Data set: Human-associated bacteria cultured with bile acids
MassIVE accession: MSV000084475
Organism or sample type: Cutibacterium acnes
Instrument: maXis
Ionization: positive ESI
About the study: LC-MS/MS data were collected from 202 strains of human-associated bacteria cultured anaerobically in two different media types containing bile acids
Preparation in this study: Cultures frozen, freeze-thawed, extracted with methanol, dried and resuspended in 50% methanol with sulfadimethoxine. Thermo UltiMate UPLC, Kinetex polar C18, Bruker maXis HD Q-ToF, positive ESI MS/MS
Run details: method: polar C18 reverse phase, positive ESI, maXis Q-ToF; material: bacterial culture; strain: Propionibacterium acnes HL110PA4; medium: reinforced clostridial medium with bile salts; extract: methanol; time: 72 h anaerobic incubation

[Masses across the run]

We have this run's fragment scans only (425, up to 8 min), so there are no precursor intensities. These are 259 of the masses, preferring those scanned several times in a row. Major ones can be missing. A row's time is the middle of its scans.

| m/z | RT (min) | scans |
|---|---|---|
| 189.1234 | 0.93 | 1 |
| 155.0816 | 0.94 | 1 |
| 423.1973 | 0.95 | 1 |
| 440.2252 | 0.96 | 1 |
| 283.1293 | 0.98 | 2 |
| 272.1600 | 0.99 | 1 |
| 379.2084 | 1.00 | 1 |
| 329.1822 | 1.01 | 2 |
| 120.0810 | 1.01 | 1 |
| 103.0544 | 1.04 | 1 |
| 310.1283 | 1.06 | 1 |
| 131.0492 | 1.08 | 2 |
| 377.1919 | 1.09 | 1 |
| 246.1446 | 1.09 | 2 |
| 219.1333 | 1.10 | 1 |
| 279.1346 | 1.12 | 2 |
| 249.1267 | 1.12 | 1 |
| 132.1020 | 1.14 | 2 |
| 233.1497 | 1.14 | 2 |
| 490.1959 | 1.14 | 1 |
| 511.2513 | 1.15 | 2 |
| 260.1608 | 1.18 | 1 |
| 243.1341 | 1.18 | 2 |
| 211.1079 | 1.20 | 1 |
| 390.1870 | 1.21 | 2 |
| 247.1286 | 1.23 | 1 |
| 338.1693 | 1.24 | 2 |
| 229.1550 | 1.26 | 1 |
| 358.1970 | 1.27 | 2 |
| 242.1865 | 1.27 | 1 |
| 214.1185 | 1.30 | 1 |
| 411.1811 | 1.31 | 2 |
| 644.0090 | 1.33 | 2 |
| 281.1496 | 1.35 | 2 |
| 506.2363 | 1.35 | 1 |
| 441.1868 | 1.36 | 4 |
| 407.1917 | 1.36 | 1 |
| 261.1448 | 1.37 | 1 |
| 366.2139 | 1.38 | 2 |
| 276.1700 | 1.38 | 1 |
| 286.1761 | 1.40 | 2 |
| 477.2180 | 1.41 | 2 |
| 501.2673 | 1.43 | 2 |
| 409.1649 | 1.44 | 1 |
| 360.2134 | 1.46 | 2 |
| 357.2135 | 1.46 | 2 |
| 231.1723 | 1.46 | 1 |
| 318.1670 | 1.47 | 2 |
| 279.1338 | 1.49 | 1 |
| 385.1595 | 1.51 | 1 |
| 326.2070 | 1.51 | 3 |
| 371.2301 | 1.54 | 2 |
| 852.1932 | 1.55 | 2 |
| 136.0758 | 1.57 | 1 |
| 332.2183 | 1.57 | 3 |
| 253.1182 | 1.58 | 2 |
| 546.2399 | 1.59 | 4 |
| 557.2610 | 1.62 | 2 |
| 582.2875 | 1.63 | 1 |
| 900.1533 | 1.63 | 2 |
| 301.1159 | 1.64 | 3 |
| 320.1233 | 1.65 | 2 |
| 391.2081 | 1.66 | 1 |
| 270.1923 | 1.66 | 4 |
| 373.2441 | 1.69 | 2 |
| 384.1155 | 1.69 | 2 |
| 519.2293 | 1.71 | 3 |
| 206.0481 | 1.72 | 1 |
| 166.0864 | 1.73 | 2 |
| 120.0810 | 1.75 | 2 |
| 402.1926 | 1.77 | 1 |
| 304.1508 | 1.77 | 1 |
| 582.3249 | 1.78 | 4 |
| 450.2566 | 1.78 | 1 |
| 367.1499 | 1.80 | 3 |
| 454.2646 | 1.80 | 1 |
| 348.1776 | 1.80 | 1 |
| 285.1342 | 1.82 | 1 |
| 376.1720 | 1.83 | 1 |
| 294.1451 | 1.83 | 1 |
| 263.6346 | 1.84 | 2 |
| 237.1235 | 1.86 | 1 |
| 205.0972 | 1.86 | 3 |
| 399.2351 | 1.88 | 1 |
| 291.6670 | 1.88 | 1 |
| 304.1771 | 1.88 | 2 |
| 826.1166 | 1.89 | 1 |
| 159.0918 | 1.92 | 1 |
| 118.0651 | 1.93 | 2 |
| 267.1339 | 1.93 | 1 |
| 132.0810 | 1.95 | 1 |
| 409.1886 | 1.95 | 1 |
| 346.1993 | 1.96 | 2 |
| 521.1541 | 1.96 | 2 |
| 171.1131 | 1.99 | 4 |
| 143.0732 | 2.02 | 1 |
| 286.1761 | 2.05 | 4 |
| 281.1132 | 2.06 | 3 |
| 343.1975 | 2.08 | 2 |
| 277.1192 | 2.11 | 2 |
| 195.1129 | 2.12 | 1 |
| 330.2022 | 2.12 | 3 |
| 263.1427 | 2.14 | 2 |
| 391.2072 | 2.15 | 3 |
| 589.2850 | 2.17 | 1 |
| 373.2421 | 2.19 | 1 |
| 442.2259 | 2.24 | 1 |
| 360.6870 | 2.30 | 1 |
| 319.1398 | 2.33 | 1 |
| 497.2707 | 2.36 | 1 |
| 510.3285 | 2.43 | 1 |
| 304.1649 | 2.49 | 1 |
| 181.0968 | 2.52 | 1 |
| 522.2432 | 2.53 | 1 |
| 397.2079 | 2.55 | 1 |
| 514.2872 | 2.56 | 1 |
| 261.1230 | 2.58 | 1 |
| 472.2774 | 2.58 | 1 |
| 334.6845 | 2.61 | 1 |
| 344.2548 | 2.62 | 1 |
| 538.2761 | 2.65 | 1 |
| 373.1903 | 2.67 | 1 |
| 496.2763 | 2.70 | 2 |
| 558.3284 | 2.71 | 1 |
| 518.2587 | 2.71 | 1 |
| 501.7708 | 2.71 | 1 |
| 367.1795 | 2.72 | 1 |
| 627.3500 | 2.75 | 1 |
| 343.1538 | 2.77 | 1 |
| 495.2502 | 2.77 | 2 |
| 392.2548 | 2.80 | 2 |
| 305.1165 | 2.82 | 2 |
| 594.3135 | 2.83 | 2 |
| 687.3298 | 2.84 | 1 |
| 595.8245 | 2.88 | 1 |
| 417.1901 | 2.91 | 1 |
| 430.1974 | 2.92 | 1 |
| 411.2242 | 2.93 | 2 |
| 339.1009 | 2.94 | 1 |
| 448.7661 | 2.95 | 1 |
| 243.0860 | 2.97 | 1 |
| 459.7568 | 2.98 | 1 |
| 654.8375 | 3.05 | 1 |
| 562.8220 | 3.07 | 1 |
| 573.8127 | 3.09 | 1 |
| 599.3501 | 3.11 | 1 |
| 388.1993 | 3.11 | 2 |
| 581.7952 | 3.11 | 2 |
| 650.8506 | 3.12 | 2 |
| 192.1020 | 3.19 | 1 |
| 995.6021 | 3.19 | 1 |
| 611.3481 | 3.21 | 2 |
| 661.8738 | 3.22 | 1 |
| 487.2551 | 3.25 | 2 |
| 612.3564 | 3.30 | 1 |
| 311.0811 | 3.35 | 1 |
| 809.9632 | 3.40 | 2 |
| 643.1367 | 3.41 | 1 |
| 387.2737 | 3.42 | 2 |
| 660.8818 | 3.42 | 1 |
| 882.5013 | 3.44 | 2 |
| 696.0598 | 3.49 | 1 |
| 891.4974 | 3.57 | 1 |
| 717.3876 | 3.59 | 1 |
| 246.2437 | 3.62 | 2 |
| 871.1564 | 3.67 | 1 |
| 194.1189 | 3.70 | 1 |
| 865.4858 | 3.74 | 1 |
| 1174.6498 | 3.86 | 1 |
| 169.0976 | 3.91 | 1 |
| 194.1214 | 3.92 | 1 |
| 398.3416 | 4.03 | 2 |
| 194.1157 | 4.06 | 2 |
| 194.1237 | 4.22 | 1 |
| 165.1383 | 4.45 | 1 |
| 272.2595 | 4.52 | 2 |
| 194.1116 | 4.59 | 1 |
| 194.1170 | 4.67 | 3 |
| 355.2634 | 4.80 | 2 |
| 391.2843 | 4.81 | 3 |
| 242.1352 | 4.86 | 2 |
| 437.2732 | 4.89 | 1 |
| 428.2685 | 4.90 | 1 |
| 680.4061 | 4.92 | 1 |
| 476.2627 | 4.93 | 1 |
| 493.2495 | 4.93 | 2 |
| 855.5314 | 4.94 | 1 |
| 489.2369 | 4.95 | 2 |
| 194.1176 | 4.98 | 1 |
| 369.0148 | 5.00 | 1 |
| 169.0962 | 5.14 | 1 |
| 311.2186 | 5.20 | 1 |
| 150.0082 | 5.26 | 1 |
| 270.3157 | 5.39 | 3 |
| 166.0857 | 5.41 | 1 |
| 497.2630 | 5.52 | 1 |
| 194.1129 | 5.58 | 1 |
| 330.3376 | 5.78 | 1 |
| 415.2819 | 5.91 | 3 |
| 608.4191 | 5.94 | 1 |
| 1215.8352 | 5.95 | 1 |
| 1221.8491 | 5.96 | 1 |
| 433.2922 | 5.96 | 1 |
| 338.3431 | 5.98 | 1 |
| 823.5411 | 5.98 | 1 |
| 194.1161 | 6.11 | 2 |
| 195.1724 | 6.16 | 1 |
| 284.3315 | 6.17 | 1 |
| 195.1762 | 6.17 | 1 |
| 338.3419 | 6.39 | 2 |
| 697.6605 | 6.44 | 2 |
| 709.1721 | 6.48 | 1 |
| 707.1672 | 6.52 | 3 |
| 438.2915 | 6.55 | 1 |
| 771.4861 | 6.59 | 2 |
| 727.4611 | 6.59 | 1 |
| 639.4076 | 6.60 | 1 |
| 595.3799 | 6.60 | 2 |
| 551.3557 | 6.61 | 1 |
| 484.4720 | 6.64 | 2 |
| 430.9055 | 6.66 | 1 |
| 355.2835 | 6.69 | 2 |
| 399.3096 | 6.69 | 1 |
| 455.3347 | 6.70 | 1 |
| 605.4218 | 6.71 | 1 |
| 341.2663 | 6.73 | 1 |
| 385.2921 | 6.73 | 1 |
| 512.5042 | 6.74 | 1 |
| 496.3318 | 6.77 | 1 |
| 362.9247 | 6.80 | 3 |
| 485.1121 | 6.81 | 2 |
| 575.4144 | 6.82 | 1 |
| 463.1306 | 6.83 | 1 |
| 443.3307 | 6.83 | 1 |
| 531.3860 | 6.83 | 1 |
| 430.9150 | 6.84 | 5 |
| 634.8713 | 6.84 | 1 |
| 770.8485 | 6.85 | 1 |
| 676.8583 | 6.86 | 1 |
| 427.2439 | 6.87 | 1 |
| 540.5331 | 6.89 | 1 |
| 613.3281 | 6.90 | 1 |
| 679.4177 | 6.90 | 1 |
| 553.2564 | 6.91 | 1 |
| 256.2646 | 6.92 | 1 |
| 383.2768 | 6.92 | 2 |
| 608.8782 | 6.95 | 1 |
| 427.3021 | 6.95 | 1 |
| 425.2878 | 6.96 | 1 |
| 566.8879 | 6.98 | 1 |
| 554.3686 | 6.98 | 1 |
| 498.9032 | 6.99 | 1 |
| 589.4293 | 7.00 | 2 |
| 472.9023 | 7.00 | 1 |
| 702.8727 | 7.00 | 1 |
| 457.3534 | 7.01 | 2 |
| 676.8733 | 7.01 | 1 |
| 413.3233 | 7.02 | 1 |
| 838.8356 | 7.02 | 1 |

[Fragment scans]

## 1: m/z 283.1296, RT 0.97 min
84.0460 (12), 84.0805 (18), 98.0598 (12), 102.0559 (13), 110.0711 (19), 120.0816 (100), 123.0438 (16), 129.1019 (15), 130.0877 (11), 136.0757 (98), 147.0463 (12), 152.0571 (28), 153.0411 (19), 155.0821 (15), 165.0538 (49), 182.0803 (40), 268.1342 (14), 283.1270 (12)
[M+H]+ of C13H18N2O5; a weak lead is Thr-Tyr, CC(O)C(N)C(=O)NC(Cc1ccc(O)cc1)C(=O)O or something close to it. (p = 0.51).
Chance of each structure for C13H18N2O5 [M+H]+: Thr-Tyr, CC(O)C(N)C(=O)NC(Cc1ccc(O)cc1)C(=O)O, p=40%; none of these, p=60%
Assigned peaks: 283.1270 = precursor; 182.0803 = C9H12NO3+; 165.0538 = C9H9O3+; 155.0821 = C7H11N2O2+; 153.0411 = C7H7NO3+•; 152.0571 = C7H8N2O2+•; 136.0757 = C8H10NO+; 129.1019 = C6H13N2O+; 123.0438 = C7H7O2+; 120.0816 = C8H10N+; 102.0559 = C4H8NO2+; 98.0598 = C5H8NO+; 84.0805 = C5H10N+

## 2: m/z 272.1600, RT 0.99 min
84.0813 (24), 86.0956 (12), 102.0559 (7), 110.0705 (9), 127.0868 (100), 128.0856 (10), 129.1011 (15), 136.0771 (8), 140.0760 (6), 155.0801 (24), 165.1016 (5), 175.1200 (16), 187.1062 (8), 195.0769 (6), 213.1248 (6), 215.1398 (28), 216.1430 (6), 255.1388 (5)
[M+H]+ of C12H21N3O4; a weak lead is Gly-Pro-Val, CC(C)C(NC(=O)C1CCCN1C(=O)CN)C(=O)O or something close to it. (p = 0.63).
Assigned peaks: 215.1398 = C10H19N2O3+ loss of C2H3NO; 195.0769 = C9H11N2O3+; 165.1016 = C9H13N2O+; 127.0868 = C6H11N2O+; 110.0705 = C5H8N3+; 102.0559 = C4H8NO2+; 86.0956 = C5H12N+; 84.0813 = C5H10N+

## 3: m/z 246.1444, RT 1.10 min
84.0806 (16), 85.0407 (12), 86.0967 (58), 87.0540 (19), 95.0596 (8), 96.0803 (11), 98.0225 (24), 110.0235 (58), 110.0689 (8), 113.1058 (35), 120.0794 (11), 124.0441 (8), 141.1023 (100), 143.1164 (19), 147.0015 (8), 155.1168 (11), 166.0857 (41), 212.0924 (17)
[M+H]+ of C10H19N3O4; a weak lead is Asn-Leu, CC(C)CC(NC(=O)C(N)CC(N)=O)C(=O)O or something close to it. (p = 0.51). Likely class: Carboxylic acids and derivatives. This scan alone may not settle the call.
Assigned peaks: 166.0857 = C9H12NO2+; 141.1023 = C7H13N2O+; 110.0235 = C5H4NO2+; 96.0803 = C6H10N+; 95.0596 = C5H7N2+; 86.0967 = C5H12N+; 84.0806 = C5H10N+

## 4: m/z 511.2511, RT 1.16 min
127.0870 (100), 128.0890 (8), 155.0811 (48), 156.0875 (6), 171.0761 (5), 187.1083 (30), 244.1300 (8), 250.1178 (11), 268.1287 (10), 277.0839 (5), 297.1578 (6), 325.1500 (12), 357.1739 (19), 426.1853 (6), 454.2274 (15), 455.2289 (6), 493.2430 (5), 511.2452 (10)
[M+H]+ of C22H34N6O8; a weak lead is CC(NC(=O)C1CCCN1C(=O)CNC(=O)C1CC(O)CN1C(=O)C1CCCN1C(=O)CN)C(=O)O or something close to it. (p = 0.55). Likely class: Polypeptides.
Assigned peaks: 511.2452 = precursor; 493.2430 = C22H33N6O7+ loss of H2O; 454.2274 = C20H32N5O7+ loss of C2H3NO; 357.1739 = C10H25N6O8+; 325.1500 = C14H21N4O5+; 277.0839 = C14H9N6O+; 268.1287 = C12H18N3O4+; 250.1178 = C12H16N3O3+; 244.1300 = C10H18N3O4+; 187.1083 = C8H15N2O3+; 171.0761 = C7H11N2O3+; 156.0875 = C5H10N5O+; 155.0811 = C7H11N2O2+; 127.0870 = C6H11N2O+

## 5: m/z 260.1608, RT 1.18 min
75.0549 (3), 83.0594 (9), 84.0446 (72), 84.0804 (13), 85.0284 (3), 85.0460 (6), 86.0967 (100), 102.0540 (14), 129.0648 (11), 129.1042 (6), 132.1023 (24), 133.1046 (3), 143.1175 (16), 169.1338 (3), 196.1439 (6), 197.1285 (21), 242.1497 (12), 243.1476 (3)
[M+H]+ of C11H21N3O4; a weak lead is Gln-Leu, CC(C)CC(NC(=O)C(N)CCC(N)=O)C(=O)O or something close to it. (p = 0.52).
Assigned peaks: 242.1497 = C11H20N3O3+ loss of H2O; 197.1285 = C10H17N2O2+ loss of CH5NO2; 196.1439 = C10H18N3O+ loss of CH2O2 + H2O; 143.1175 = C7H15N2O+; 132.1023 = C6H14NO2+; 86.0967 = C5H12N+; 84.0804 = C5H10N+; 84.0446 = C4H6NO+; 83.0594 = C4H7N2+

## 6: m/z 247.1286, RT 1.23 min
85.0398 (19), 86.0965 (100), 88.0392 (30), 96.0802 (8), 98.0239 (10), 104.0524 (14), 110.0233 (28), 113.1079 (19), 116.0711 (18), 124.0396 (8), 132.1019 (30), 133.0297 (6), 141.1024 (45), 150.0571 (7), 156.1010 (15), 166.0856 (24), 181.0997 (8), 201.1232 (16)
C10H18N2O5, [M+H]+: aspartylleucine or an isomer (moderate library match). CC(C)CC(NC(=O)C(N)CC(=O)O)C(=O)O.
Assigned peaks: 201.1232 = C9H17N2O3+ loss of CH2O2; 166.0856 = C9H12NO2+; 156.1010 = C8H14NO2+ loss of C2H5NO3; 141.1024 = C7H13N2O+; 132.1019 = C6H14NO2+; 124.0396 = C6H6NO2+; 116.0711 = C5H10NO2+; 113.1079 = C6H13N2+; 110.0233 = C5H4NO2+; 98.0239 = C4H4NO2+; 88.0392 = C3H6NO2+; 86.0965 = C5H12N+; 85.0398 = C3H5N2O+

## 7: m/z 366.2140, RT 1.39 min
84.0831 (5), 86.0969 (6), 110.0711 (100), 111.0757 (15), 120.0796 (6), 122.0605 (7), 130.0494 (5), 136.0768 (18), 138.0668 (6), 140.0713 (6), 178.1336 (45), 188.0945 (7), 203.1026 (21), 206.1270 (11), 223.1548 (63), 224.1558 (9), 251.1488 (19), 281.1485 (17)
[M+H]+ of C17H27N5O4; a weak lead is CCC(C)C(NC(=O)C(N)Cc1cnc[nH]1)C(=O)N1CCCC1C(=O)O or something close to it. (p = 0.51). Likely class: Carboxylic acids and derivatives.
Chance of each structure for C17H27N5O4 [M+H]+: CCC(C)C(NC(=O)C(N)Cc1cnc[nH]1)C(=O)N1CCCC1C(=O)O, p=10%; CC(C)CC(NC(=O)C(N)Cc1cnc[nH]1)C(=O)N1CCCC1C(=O)O, p=7%; none of these, p=83%
Assigned peaks: 251.1488 = C12H19N4O2+; 223.1548 = C11H19N4O+; 203.1026 = C8H15N2O4+; 178.1336 = C10H16N3+; 140.0713 = C7H10NO2+; 138.0668 = C6H8N3O+; 130.0494 = C5H8NO3+; 122.0605 = C7H8NO+; 110.0711 = C5H8N3+; 86.0969 = C5H12N+

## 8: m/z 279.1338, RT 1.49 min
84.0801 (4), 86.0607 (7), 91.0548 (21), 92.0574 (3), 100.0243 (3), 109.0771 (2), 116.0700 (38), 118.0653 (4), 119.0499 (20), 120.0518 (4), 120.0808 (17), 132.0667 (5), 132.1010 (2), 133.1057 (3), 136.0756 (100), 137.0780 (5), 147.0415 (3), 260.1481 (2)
[M+H]+ of C14H18N2O4. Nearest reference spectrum tyrosyl-proline, NC(Cc1ccc(O)cc1)C(=O)N1CCCC1C(=O)O; the fit is partial, so an isomer is as likely. (Organic acids and derivatives / Carboxylic acids and derivatives).
Assigned peaks: 136.0756 = C8H10NO+; 120.0808 = C8H10N+; 119.0499 = C8H7O+; 116.0700 = C5H10NO2+; 91.0548 = C7H7+; 84.0801 = C5H10N+

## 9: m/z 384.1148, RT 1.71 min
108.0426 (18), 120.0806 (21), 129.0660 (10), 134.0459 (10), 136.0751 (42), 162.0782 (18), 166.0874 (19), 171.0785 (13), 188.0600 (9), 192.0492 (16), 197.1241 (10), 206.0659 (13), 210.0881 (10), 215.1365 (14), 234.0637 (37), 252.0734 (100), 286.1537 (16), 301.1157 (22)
[M+H]+ of C14H17N5O8, probably S-N6-succinyladenosine, O=C(O)CC(Nc1ncnc2c1ncn2C1OC(CO)C(O)C1O)C(=O)O. (p = 0.87). Likely class: Purine nucleosides.
Chance of each structure for C14H17N5O8 [M+H]+: S-N6-succinyladenosine, O=C(O)CC(Nc1ncnc2c1ncn2C1OC(CO)C(O)C1O)C(=O)O, p=87%; none of these, p=13%
Assigned peaks: 301.1157 = C11H17N4O6+ loss of C3HNO2; 252.0734 = C9H10N5O4+ (*n1cnc2c(NC(CC(=O)O)C(=O)O)ncnc21); 234.0637 = C11H10N2O4+•; 210.0881 = C9H12N3O3+; 206.0659 = C7H12NO6+; 171.0785 = C10H9N3+•; 162.0782 = C7H8N5+; 136.0751 = C8H10NO+; 134.0459 = C5H4N5+; 129.0660 = C5H9N2O2+; 120.0806 = C8H10N+

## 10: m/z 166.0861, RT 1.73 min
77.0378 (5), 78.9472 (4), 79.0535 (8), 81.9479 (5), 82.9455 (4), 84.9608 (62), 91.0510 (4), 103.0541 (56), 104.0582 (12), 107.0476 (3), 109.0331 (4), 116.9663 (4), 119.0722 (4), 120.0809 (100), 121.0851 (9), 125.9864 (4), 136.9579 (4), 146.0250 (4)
[M+H]+ of C9H11NO2, probably Phenylalanine, NC(Cc1ccccc1)C(=O)O. (p = 0.84). Likely class: Carboxylic acids and derivatives. This scan alone may not settle the call.
Chance of each structure for C9H11NO2 [M+H]+: Phenylalanine, NC(Cc1ccccc1)C(=O)O, p=84%; none of these, p=16%
Assigned peaks: 120.0809 = C8H10N+ phenylalanine immonium; 103.0541 = C8H7+ loss of CH5NO2; 79.0535 = C6H7+ (*c1ccccc1); 77.0378 = C6H5+ phenyl

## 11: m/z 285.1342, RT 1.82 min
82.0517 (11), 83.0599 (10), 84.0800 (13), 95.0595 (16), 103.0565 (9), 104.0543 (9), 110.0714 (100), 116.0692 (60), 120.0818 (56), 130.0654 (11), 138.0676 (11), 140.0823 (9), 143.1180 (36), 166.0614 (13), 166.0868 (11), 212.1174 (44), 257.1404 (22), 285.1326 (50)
[M+H]+ of C15H16N4O2; a weak lead is CYCLO(-HIS-PHE), O=C1NC(Cc2cnc[nH]2)C(=O)NC1Cc1ccccc1 or something close to it. (p = 0.56). Likely class: Carboxylic acids and derivatives.
Assigned peaks: 285.1326 = precursor; 257.1404 = C14H17N4O+ loss of CO; 212.1174 = C13H14N3+ loss of C2H3NO2; 166.0868 = C9H12NO2+; 166.0614 = C7H8N3O2+; 140.0823 = C6H10N3O+; 138.0676 = C8H10O2+•; 130.0654 = C9H8N+; 120.0818 = C8H10N+; 110.0714 = C5H8N3+; 95.0595 = C5H7N2+; 84.0800 = C5H10N+; 83.0599 = C4H7N2+

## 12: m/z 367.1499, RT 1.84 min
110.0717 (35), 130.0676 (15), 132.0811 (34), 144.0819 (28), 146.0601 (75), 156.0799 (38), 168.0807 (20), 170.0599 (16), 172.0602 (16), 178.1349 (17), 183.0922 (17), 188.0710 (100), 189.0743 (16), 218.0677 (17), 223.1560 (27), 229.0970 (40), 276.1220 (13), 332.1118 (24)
Tentative: 1-beta-D-Glucopyranosyl-L-tryptophan (C17H22N2O7, [M+H]+), NC(Cc1cn(C2OC(CO)C(O)C(O)C2O)c2ccccc12)C(=O)O, or a close isomer. Class: Nucleoside and nucleotide analogues.
Assigned peaks: 332.1118 = C17H18NO6+ loss of H2O + NH3; 276.1220 = C15H18NO4+ loss of C2H5NO3; 229.0970 = C13H13N2O2+; 218.0677 = C11H10N2O3+•; 188.0710 = C11H10NO2+; 183.0922 = C12H11N2+; 172.0602 = C7H10NO4+; 170.0599 = C11H8NO+; 168.0807 = C12H10N+; 156.0799 = C11H10N+; 146.0601 = C9H8NO+; 132.0811 = C9H10N+

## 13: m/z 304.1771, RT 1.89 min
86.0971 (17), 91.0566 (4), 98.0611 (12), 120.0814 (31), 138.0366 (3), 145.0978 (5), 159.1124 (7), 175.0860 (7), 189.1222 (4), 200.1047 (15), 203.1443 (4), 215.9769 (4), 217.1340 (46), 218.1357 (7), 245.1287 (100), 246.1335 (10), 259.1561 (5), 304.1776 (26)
Likely N=C(N)NCCCC1NC(=O)C(Cc2ccccc2)NC1=O or a close isomer (C15H21N5O2, [M+H]+). (p = 0.73). Likely class: Carboxylic acids and derivatives.
Assigned peaks: 304.1776 = precursor; 259.1561 = C14H19N4O+ loss of CH3NO; 245.1287 = C14H17N2O2+ loss of CH5N3; 217.1340 = C13H17N2O+ loss of C2H5N3O; 200.1047 = C11H12N4+•; 175.0860 = C10H11N2O+; 159.1124 = C7H15N2O2+; 145.0978 = C6H13N2O2+; 120.0814 = C8H10N+; 86.0971 = C5H12N+

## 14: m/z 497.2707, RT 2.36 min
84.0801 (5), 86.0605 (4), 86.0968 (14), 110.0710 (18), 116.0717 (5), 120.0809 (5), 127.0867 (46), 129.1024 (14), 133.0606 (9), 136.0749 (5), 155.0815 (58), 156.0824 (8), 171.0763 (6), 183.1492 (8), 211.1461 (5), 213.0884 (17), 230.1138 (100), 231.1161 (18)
[M+H]+ of C22H36N6O7; a weak lead is CCC(C)C(NC(=O)C1CCCN1C(=O)CN)C(=O)N1CCCC1C(=O)NC(CC(N)=O)C(=O)O or something close to it. (p = 0.52). Likely class: Polypeptides.
Assigned peaks: 230.1138 = C9H16N3O4+; 213.0884 = C10H9N6+; 183.1492 = C10H19N2O+; 171.0763 = C7H11N2O3+; 155.0815 = C7H11N2O2+; 136.0749 = C8H10NO+; 133.0606 = C4H9N2O3+; 129.1024 = C6H13N2O+; 127.0867 = C6H11N2O+; 120.0809 = C8H10N+; 110.0710 = C5H8N3+; 86.0968 = C5H12N+; 86.0605 = C4H8NO+; 84.0801 = C5H10N+

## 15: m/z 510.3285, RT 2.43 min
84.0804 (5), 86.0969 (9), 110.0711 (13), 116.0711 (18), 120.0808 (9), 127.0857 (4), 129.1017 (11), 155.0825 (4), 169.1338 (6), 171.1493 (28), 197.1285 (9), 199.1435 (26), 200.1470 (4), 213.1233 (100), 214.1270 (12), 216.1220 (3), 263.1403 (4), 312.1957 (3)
Likely CC(C)C(N)C(=O)NC(C(=O)NC(C(=O)N1CCCC1C(=O)N1CCCC1C(=O)O)C(C)C)C(C)C or a close isomer (C25H43N5O6, [M+H]+). (p = 0.74).
Assigned peaks: 263.1403 = C14H19N2O3+; 213.1233 = C10H17N2O3+; 199.1435 = C10H19N2O2+; 197.1285 = C10H17N2O2+; 171.1493 = C9H19N2O+; 169.1338 = C9H17N2O+; 155.0825 = C7H11N2O2+; 129.1017 = C6H13N2O+; 127.0857 = C6H11N2O+; 120.0808 = C8H10N+; 116.0711 = C5H10NO2+; 110.0711 = C5H8N3+; 86.0969 = C5H12N+; 84.0804 = C5H10N+

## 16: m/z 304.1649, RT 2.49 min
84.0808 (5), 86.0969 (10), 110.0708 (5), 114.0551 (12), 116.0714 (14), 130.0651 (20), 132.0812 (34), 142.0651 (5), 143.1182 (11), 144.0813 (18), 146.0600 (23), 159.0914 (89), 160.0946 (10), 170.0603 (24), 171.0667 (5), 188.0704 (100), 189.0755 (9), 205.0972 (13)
[M+H]+ of C16H21N3O3; a weak lead is Val-trp, CC(C)C(N)C(=O)NC(Cc1c[nH]c2ccccc12)C(=O)O or something close to it. (p = 0.60). Likely class: Carboxylic acids and derivatives.
Assigned peaks: 205.0972 = C11H13N2O2+ loss of C5H9NO; 188.0704 = C11H10NO2+; 170.0603 = C11H8NO+; 159.0914 = C10H11N2+; 146.0600 = C9H8NO+; 144.0813 = C10H10N+; 143.1182 = C7H15N2O+; 142.0651 = C10H8N+; 132.0812 = C9H10N+; 130.0651 = C9H8N+; 116.0714 = C5H10NO2+; 114.0551 = C5H8NO2+; 110.0708 = C5H8N3+; 86.0969 = C5H12N+; 84.0808 = C5H10N+

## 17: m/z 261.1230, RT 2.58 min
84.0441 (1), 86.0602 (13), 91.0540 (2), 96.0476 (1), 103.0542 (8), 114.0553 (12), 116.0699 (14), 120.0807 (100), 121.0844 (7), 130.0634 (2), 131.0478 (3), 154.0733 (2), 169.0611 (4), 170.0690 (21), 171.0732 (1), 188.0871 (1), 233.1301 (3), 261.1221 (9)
Formula C14H16N2O3, ion [M+H]+. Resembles cyclo(Phe-4-Hyp) (O=C1NC(Cc2ccccc2)C(=O)N2CC(O)CC12) but not peak for peak; possibly an isomer.
Assigned peaks: 261.1221 = precursor; 170.0690 = C7H10N2O3+•; 120.0807 = C8H10N+; 114.0553 = C5H8NO2+; 103.0542 = C8H7+

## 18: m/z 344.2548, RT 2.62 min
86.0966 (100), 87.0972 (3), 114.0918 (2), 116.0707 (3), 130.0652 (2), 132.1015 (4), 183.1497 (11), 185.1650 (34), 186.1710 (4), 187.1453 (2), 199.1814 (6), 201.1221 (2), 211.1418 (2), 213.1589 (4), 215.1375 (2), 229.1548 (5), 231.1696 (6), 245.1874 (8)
[M+H]+ of C17H33N3O4; a weak lead is Leu-Val-Ile, CCC(C)C(NC(=O)C(NC(=O)C(N)CC(C)C)C(C)C)C(=O)O or something close to it. (p = 0.51).
Assigned peaks: 245.1874 = C12H25N2O3+ loss of C5H9NO; 231.1696 = C11H23N2O3+; 229.1548 = C11H21N2O3+; 199.1814 = C11H23N2O+; 185.1650 = C10H21N2O+; 183.1497 = C10H19N2O+; 132.1015 = C6H14NO2+; 86.0966 = C5H12N+

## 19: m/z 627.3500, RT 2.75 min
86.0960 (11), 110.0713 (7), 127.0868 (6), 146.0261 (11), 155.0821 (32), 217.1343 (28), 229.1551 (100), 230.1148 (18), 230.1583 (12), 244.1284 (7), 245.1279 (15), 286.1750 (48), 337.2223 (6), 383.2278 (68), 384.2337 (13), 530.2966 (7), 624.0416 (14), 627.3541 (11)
[M+H]+ of C32H46N6O7; a weak lead is Isoleucine, L-prolyl-phenylalanyl-prolylglycyl-prolyl-, CCC(C)C(NC(=O)C1CCCN1C(=O)CNC(=O)C1CCCN1C(=O)C(Cc1ccccc1)NC(=O)C1CCCN1)C(=O)O or something close to it. (p = 0.69). Likely class: Polypeptides.
Assigned peaks: 627.3541 = precursor; 530.2966 = C27H40N5O6+ loss of C5H7NO; 383.2278 = C18H31N4O5+; 245.1279 = C14H17N2O2+; 244.1284 = C10H18N3O4+; 229.1551 = C11H21N2O3+; 217.1343 = C13H17N2O+; 155.0821 = C7H11N2O2+; 127.0868 = C6H11N2O+; 110.0713 = C5H8N3+; 86.0960 = C5H12N+

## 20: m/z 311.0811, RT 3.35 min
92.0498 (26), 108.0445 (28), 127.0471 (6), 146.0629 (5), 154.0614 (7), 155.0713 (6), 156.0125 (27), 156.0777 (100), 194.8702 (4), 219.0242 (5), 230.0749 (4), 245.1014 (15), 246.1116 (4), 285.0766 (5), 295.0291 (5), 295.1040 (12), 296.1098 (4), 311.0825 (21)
Level 3: C12H14N4O4S | [M+H]+ | Sulfadimethoxine or isomer | COc1cc(NS(=O)(=O)c2ccc(N)cc2)nc(OC)n1 Alternative with the same formula: Sulfadoxine (COc1ncnc(NS(=O)(=O)c2ccc(N)cc2)c1OC).
Assigned peaks: 311.0825 = precursor; 156.0777 = C6H10N3O2+; 155.0713 = C8H11O3+; 154.0614 = C6H8N3O2+; 108.0445 = C6H6NO+; 92.0498 = C6H6N+

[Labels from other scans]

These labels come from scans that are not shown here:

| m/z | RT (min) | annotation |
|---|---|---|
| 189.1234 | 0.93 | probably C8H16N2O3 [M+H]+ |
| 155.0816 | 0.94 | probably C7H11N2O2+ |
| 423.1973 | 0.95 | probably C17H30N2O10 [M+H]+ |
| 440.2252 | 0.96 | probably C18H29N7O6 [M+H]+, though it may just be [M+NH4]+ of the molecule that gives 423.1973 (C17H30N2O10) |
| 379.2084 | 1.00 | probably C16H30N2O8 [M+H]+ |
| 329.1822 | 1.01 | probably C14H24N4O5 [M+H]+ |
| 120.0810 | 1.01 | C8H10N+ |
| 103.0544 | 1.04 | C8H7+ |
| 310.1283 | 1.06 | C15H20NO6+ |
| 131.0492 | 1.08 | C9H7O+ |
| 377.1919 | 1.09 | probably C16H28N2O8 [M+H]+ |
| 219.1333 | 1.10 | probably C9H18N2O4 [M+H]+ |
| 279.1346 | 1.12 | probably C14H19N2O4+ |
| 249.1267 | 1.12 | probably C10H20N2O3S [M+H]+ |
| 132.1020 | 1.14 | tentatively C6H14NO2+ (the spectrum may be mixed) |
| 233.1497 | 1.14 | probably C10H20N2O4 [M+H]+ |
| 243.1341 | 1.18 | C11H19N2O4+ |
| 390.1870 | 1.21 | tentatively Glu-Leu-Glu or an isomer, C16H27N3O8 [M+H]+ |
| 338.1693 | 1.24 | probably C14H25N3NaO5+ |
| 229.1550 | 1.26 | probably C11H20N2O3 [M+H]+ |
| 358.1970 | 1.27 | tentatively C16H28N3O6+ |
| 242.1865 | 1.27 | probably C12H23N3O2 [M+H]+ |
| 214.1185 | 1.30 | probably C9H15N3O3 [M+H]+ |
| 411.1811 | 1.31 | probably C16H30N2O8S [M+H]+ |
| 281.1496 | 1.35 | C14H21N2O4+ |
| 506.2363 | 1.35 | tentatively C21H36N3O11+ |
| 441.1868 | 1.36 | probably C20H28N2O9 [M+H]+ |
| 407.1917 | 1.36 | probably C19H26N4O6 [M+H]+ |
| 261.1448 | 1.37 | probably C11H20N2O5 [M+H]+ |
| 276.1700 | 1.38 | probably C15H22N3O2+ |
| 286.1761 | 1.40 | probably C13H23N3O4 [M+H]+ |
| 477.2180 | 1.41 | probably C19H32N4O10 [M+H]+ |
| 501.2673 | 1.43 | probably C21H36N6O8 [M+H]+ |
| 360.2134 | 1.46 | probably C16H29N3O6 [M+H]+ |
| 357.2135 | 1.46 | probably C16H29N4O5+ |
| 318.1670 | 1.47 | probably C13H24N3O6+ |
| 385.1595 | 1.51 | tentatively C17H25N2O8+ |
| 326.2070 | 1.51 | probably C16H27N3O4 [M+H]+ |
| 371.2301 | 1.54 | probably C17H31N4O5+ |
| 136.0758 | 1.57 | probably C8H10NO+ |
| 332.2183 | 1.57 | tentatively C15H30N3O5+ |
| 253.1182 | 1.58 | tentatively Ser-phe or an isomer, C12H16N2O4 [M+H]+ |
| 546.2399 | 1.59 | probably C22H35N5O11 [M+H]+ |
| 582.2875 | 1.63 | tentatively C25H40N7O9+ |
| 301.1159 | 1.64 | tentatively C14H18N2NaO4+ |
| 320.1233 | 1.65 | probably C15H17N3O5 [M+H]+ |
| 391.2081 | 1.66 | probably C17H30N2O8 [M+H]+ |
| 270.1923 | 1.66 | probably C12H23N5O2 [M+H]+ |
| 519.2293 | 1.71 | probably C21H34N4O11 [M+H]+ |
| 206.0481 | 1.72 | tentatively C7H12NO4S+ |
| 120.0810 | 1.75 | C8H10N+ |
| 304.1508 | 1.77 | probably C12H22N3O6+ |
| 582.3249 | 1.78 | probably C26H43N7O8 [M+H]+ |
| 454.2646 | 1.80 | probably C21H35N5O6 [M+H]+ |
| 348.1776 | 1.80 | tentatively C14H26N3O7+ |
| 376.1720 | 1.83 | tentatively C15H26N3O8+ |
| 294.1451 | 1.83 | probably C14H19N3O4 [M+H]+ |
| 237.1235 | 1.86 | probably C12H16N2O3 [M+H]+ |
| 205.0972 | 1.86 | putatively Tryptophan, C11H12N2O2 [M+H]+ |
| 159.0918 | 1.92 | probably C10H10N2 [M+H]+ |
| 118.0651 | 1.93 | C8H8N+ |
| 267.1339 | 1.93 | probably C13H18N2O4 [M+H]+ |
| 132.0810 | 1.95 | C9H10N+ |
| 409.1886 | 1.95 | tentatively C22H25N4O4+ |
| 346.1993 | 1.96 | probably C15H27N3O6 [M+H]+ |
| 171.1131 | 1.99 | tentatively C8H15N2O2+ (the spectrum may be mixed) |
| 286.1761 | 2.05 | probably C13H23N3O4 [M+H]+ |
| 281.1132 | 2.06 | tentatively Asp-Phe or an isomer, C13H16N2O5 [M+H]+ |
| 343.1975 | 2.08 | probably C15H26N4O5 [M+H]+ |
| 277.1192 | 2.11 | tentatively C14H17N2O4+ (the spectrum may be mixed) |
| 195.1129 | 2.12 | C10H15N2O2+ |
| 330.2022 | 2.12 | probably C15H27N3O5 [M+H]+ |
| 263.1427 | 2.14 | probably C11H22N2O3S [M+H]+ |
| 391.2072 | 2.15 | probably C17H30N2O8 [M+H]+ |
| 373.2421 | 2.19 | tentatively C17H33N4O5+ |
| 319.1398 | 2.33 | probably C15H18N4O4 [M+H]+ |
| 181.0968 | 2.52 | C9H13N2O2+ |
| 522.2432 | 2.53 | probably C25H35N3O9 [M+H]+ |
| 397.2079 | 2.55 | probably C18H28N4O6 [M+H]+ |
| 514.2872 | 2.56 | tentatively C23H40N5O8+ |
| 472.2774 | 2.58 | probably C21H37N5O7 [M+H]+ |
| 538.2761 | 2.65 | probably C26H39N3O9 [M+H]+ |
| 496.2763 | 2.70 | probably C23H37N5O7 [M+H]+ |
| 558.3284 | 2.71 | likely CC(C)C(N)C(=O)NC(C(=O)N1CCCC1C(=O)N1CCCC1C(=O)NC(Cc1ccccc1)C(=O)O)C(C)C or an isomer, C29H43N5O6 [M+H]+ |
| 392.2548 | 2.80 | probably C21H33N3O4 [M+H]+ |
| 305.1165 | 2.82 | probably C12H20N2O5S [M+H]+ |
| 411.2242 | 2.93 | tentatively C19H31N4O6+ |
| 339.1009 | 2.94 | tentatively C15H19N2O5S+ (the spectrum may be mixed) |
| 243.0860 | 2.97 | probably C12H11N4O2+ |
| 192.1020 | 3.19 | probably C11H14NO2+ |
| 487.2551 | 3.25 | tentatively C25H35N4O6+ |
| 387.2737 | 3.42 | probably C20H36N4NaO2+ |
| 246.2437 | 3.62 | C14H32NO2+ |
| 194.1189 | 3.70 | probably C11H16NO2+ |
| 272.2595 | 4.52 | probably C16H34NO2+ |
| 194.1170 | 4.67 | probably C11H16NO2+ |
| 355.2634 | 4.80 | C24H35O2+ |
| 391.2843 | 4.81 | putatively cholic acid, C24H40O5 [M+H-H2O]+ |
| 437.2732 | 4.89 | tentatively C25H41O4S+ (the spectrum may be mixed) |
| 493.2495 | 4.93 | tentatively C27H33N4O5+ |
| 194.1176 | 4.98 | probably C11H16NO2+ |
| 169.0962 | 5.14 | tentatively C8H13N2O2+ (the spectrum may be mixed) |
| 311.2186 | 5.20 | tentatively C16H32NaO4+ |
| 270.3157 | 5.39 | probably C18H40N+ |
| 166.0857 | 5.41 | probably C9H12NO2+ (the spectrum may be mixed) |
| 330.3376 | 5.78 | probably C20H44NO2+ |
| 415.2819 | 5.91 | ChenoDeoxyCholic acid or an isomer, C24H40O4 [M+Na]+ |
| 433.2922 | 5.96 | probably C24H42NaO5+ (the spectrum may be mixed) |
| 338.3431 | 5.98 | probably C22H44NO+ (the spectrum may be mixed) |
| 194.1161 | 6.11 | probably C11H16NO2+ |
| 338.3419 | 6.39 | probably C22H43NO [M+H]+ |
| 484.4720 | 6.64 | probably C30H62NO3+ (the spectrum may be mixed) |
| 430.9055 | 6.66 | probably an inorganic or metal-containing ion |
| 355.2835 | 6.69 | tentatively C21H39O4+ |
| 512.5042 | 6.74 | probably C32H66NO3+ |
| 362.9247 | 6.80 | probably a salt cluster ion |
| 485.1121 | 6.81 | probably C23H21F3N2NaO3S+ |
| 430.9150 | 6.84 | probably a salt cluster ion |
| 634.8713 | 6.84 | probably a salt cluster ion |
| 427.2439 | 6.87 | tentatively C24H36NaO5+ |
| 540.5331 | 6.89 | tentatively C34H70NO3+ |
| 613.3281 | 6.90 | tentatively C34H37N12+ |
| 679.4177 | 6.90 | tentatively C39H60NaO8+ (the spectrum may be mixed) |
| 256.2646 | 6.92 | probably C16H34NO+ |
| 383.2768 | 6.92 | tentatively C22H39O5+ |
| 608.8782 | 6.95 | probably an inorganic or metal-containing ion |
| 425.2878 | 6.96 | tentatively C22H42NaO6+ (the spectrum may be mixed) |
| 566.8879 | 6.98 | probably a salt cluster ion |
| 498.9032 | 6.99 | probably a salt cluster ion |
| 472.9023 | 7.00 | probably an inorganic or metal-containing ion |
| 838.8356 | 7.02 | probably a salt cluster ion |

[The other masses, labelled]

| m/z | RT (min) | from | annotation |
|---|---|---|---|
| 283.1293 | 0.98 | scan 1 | tentatively Thr-Tyr or an isomer, C13H18N2O5 [M+H]+ |
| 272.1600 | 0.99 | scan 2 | tentatively Gly-Pro-Val or an isomer, C12H21N3O4 [M+H]+ |
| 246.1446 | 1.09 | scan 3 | tentatively Asn-Leu or an isomer, C10H19N3O4 [M+H]+ |
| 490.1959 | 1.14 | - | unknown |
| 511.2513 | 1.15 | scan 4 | tentatively CC(NC(=O)C1CCCN1C(=O)CNC(=O)C1CC(O)CN1C(=O)C1CCCN1C(=O)CN)C(=O)O or an isomer, C22H34N6O8 [M+H]+ |
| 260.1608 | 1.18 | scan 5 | tentatively Gln-Leu or an isomer, C11H21N3O4 [M+H]+ |
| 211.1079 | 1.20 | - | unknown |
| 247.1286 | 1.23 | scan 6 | tentatively aspartylleucine or an isomer, C10H18N2O5 [M+H]+ |
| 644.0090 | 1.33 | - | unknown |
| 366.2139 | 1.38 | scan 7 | tentatively CCC(C)C(NC(=O)C(N)Cc1cnc[nH]1)C(=O)N1CCCC1C(=O)O or an isomer, C17H27N5O4 [M+H]+ |
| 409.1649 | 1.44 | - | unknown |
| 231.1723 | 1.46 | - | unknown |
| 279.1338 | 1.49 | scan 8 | tentatively tyrosyl-proline or an isomer, C14H18N2O4 [M+H]+ |
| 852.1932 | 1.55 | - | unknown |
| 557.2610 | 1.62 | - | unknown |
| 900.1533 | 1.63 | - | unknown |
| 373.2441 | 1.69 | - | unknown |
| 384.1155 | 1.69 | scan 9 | likely S-N6-succinyladenosine, C14H17N5O8 [M+H]+ |
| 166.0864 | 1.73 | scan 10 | likely Phenylalanine, C9H11NO2 [M+H]+ |
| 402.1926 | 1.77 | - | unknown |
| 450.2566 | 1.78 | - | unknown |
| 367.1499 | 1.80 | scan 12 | tentatively 1-beta-D-Glucopyranosyl-L-tryptophan or an isomer, C17H22N2O7 [M+H]+ |
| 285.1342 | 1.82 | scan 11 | tentatively CYCLO(-HIS-PHE) or an isomer, C15H16N4O2 [M+H]+ |
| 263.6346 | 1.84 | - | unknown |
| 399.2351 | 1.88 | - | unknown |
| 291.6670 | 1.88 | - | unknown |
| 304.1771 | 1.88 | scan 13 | likely N=C(N)NCCCC1NC(=O)C(Cc2ccccc2)NC1=O or an isomer, C15H21N5O2 [M+H]+ |
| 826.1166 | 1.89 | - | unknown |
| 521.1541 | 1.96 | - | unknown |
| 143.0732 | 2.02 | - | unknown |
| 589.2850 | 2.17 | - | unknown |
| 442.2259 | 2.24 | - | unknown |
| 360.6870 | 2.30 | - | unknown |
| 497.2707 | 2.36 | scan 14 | tentatively CCC(C)C(NC(=O)C1CCCN1C(=O)CN)C(=O)N1CCCC1C(=O)NC(CC(N)=O)C(=O)O or an isomer, C22H36N6O7 [M+H]+ |
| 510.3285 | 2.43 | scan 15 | likely CC(C)C(N)C(=O)NC(C(=O)NC(C(=O)N1CCCC1C(=O)N1CCCC1C(=O)O)C(C)C)C(C)C or an isomer, C25H43N5O6 [M+H]+ |
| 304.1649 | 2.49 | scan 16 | tentatively Val-trp or an isomer, C16H21N3O3 [M+H]+ |
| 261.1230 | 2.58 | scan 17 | tentatively cyclo(Phe-4-Hyp) or an isomer, C14H16N2O3 [M+H]+ |
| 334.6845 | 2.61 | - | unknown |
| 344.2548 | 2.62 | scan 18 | tentatively Leu-Val-Ile or an isomer, C17H33N3O4 [M+H]+ |
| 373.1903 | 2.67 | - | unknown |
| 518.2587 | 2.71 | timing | probably [M+Na]+ of the molecule that gives 496.2763 (C23H37N5O7) |
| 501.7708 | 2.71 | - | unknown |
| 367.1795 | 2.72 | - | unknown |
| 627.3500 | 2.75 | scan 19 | tentatively Isoleucine, L-prolyl-phenylalanyl-prolylglycyl-prolyl- or an isomer, C32H46N6O7 [M+H]+ |
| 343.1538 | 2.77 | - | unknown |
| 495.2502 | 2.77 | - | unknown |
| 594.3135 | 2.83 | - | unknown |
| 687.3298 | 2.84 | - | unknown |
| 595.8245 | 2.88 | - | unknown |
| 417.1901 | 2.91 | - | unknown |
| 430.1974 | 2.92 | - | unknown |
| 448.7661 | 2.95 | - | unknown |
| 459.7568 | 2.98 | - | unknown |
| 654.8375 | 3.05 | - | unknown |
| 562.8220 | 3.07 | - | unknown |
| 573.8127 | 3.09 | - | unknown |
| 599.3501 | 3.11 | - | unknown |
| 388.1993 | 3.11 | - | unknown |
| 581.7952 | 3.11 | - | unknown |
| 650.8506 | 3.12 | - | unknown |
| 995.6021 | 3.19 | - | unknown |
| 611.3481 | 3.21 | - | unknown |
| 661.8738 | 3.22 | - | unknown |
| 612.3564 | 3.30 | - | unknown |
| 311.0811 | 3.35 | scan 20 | tentatively Sulfadimethoxine or an isomer, C12H14N4O4S [M+H]+, often an added standard |
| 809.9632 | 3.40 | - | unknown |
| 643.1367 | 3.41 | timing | probably [2M+Na]+ of the molecule that gives 311.0811 (tentatively Sulfadimethoxine or an isomer), often an added standard |
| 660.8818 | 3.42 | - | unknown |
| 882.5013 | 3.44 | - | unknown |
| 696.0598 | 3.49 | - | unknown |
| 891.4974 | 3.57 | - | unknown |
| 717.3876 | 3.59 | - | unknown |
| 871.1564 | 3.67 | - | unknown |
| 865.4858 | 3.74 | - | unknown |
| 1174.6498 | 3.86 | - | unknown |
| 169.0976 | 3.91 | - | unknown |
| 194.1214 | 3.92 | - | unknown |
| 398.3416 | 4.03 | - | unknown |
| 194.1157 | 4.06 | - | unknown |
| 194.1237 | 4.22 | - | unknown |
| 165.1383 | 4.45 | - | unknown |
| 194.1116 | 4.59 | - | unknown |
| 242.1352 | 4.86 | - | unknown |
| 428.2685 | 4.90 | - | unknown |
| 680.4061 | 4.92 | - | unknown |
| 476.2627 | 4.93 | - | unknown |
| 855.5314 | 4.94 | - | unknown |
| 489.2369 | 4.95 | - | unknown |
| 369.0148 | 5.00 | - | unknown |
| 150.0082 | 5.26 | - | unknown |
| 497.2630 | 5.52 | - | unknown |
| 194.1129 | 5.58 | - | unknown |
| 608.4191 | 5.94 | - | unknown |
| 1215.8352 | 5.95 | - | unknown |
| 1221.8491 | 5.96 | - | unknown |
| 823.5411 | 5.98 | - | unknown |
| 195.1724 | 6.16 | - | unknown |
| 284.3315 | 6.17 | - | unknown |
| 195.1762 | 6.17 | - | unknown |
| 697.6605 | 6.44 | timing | probably [2M+Na]+ of the molecule that gives 338.3419 (C22H43NO) |
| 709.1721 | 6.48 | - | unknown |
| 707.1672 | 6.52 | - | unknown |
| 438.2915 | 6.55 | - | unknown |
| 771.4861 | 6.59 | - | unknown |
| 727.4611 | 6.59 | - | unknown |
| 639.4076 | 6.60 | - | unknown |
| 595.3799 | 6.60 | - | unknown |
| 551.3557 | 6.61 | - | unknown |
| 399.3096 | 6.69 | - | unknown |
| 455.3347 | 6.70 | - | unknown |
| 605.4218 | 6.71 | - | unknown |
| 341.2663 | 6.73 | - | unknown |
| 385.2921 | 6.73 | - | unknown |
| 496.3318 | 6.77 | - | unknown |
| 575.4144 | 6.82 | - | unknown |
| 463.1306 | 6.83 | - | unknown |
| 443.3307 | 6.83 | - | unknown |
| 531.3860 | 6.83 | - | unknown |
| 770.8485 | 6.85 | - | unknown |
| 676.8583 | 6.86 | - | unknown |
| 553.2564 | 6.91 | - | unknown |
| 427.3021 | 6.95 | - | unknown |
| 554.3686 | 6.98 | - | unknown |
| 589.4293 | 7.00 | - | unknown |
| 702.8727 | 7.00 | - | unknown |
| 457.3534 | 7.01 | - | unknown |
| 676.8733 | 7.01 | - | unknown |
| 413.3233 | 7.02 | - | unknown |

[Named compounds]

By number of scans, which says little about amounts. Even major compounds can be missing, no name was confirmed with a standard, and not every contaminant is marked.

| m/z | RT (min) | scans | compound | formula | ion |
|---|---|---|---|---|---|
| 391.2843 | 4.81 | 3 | putatively cholic acid | C24H40O5 | [M+H-H2O]+ |
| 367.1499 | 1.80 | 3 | tentatively 1-beta-D-Glucopyranosyl-L-tryptophan or an isomer | C17H22N2O7 | [M+H]+ |
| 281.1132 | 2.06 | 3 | tentatively Asp-Phe or an isomer | C13H16N2O5 | [M+H]+ |
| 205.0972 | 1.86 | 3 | putatively Tryptophan | C11H12N2O2 | [M+H]+ |
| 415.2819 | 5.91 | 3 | ChenoDeoxyCholic acid or an isomer | C24H40O4 | [M+Na]+ |
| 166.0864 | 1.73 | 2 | likely Phenylalanine | C9H11NO2 | [M+H]+ |
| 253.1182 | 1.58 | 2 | tentatively Ser-phe or an isomer | C12H16N2O4 | [M+H]+ |
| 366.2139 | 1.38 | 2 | tentatively CCC(C)C(NC(=O)C(N)Cc1cnc[nH]1)C(=O)N1CCCC1C(=O)O or an isomer | C17H27N5O4 | [M+H]+ |
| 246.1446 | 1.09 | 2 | tentatively Asn-Leu or an isomer | C10H19N3O4 | [M+H]+ |
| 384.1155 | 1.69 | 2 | likely S-N6-succinyladenosine | C14H17N5O8 | [M+H]+ |
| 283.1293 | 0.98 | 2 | tentatively Thr-Tyr or an isomer | C13H18N2O5 | [M+H]+ |
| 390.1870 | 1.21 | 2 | tentatively Glu-Leu-Glu or an isomer | C16H27N3O8 | [M+H]+ |
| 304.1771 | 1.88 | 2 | likely N=C(N)NCCCC1NC(=O)C(Cc2ccccc2)NC1=O or an isomer | C15H21N5O2 | [M+H]+ |
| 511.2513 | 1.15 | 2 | tentatively CC(NC(=O)C1CCCN1C(=O)CNC(=O)C1CC(O)CN1C(=O)C1CCCN1C(=O)CN)C(=O)O or an isomer | C22H34N6O8 | [M+H]+ |
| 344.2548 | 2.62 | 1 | tentatively Leu-Val-Ile or an isomer | C17H33N3O4 | [M+H]+ |
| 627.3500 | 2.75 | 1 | tentatively Isoleucine, L-prolyl-phenylalanyl-prolylglycyl-prolyl- or an isomer | C32H46N6O7 | [M+H]+ |
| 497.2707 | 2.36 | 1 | tentatively CCC(C)C(NC(=O)C1CCCN1C(=O)CN)C(=O)N1CCCC1C(=O)NC(CC(N)=O)C(=O)O or an isomer | C22H36N6O7 | [M+H]+ |
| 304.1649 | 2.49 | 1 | tentatively Val-trp or an isomer | C16H21N3O3 | [M+H]+ |
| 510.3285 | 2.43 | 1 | likely CC(C)C(N)C(=O)NC(C(=O)NC(C(=O)N1CCCC1C(=O)N1CCCC1C(=O)O)C(C)C)C(C)C or an isomer | C25H43N5O6 | [M+H]+ |
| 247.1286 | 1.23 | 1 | tentatively aspartylleucine or an isomer | C10H18N2O5 | [M+H]+ |
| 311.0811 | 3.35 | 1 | tentatively Sulfadimethoxine or an isomer, often an added standard | C12H14N4O4S | [M+H]+ |
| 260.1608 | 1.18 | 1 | tentatively Gln-Leu or an isomer | C11H21N3O4 | [M+H]+ |
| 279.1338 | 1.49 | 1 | tentatively tyrosyl-proline or an isomer | C14H18N2O4 | [M+H]+ |
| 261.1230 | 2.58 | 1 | tentatively cyclo(Phe-4-Hyp) or an isomer | C14H16N2O3 | [M+H]+ |
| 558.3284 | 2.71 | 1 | likely CC(C)C(N)C(=O)NC(C(=O)N1CCCC1C(=O)N1CCCC1C(=O)NC(Cc1ccccc1)C(=O)O)C(C)C or an isomer | C29H43N5O6 | [M+H]+ |
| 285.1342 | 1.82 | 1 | tentatively CYCLO(-HIS-PHE) or an isomer | C15H16N4O2 | [M+H]+ |
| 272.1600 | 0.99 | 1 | tentatively Gly-Pro-Val or an isomer | C12H21N3O4 | [M+H]+ |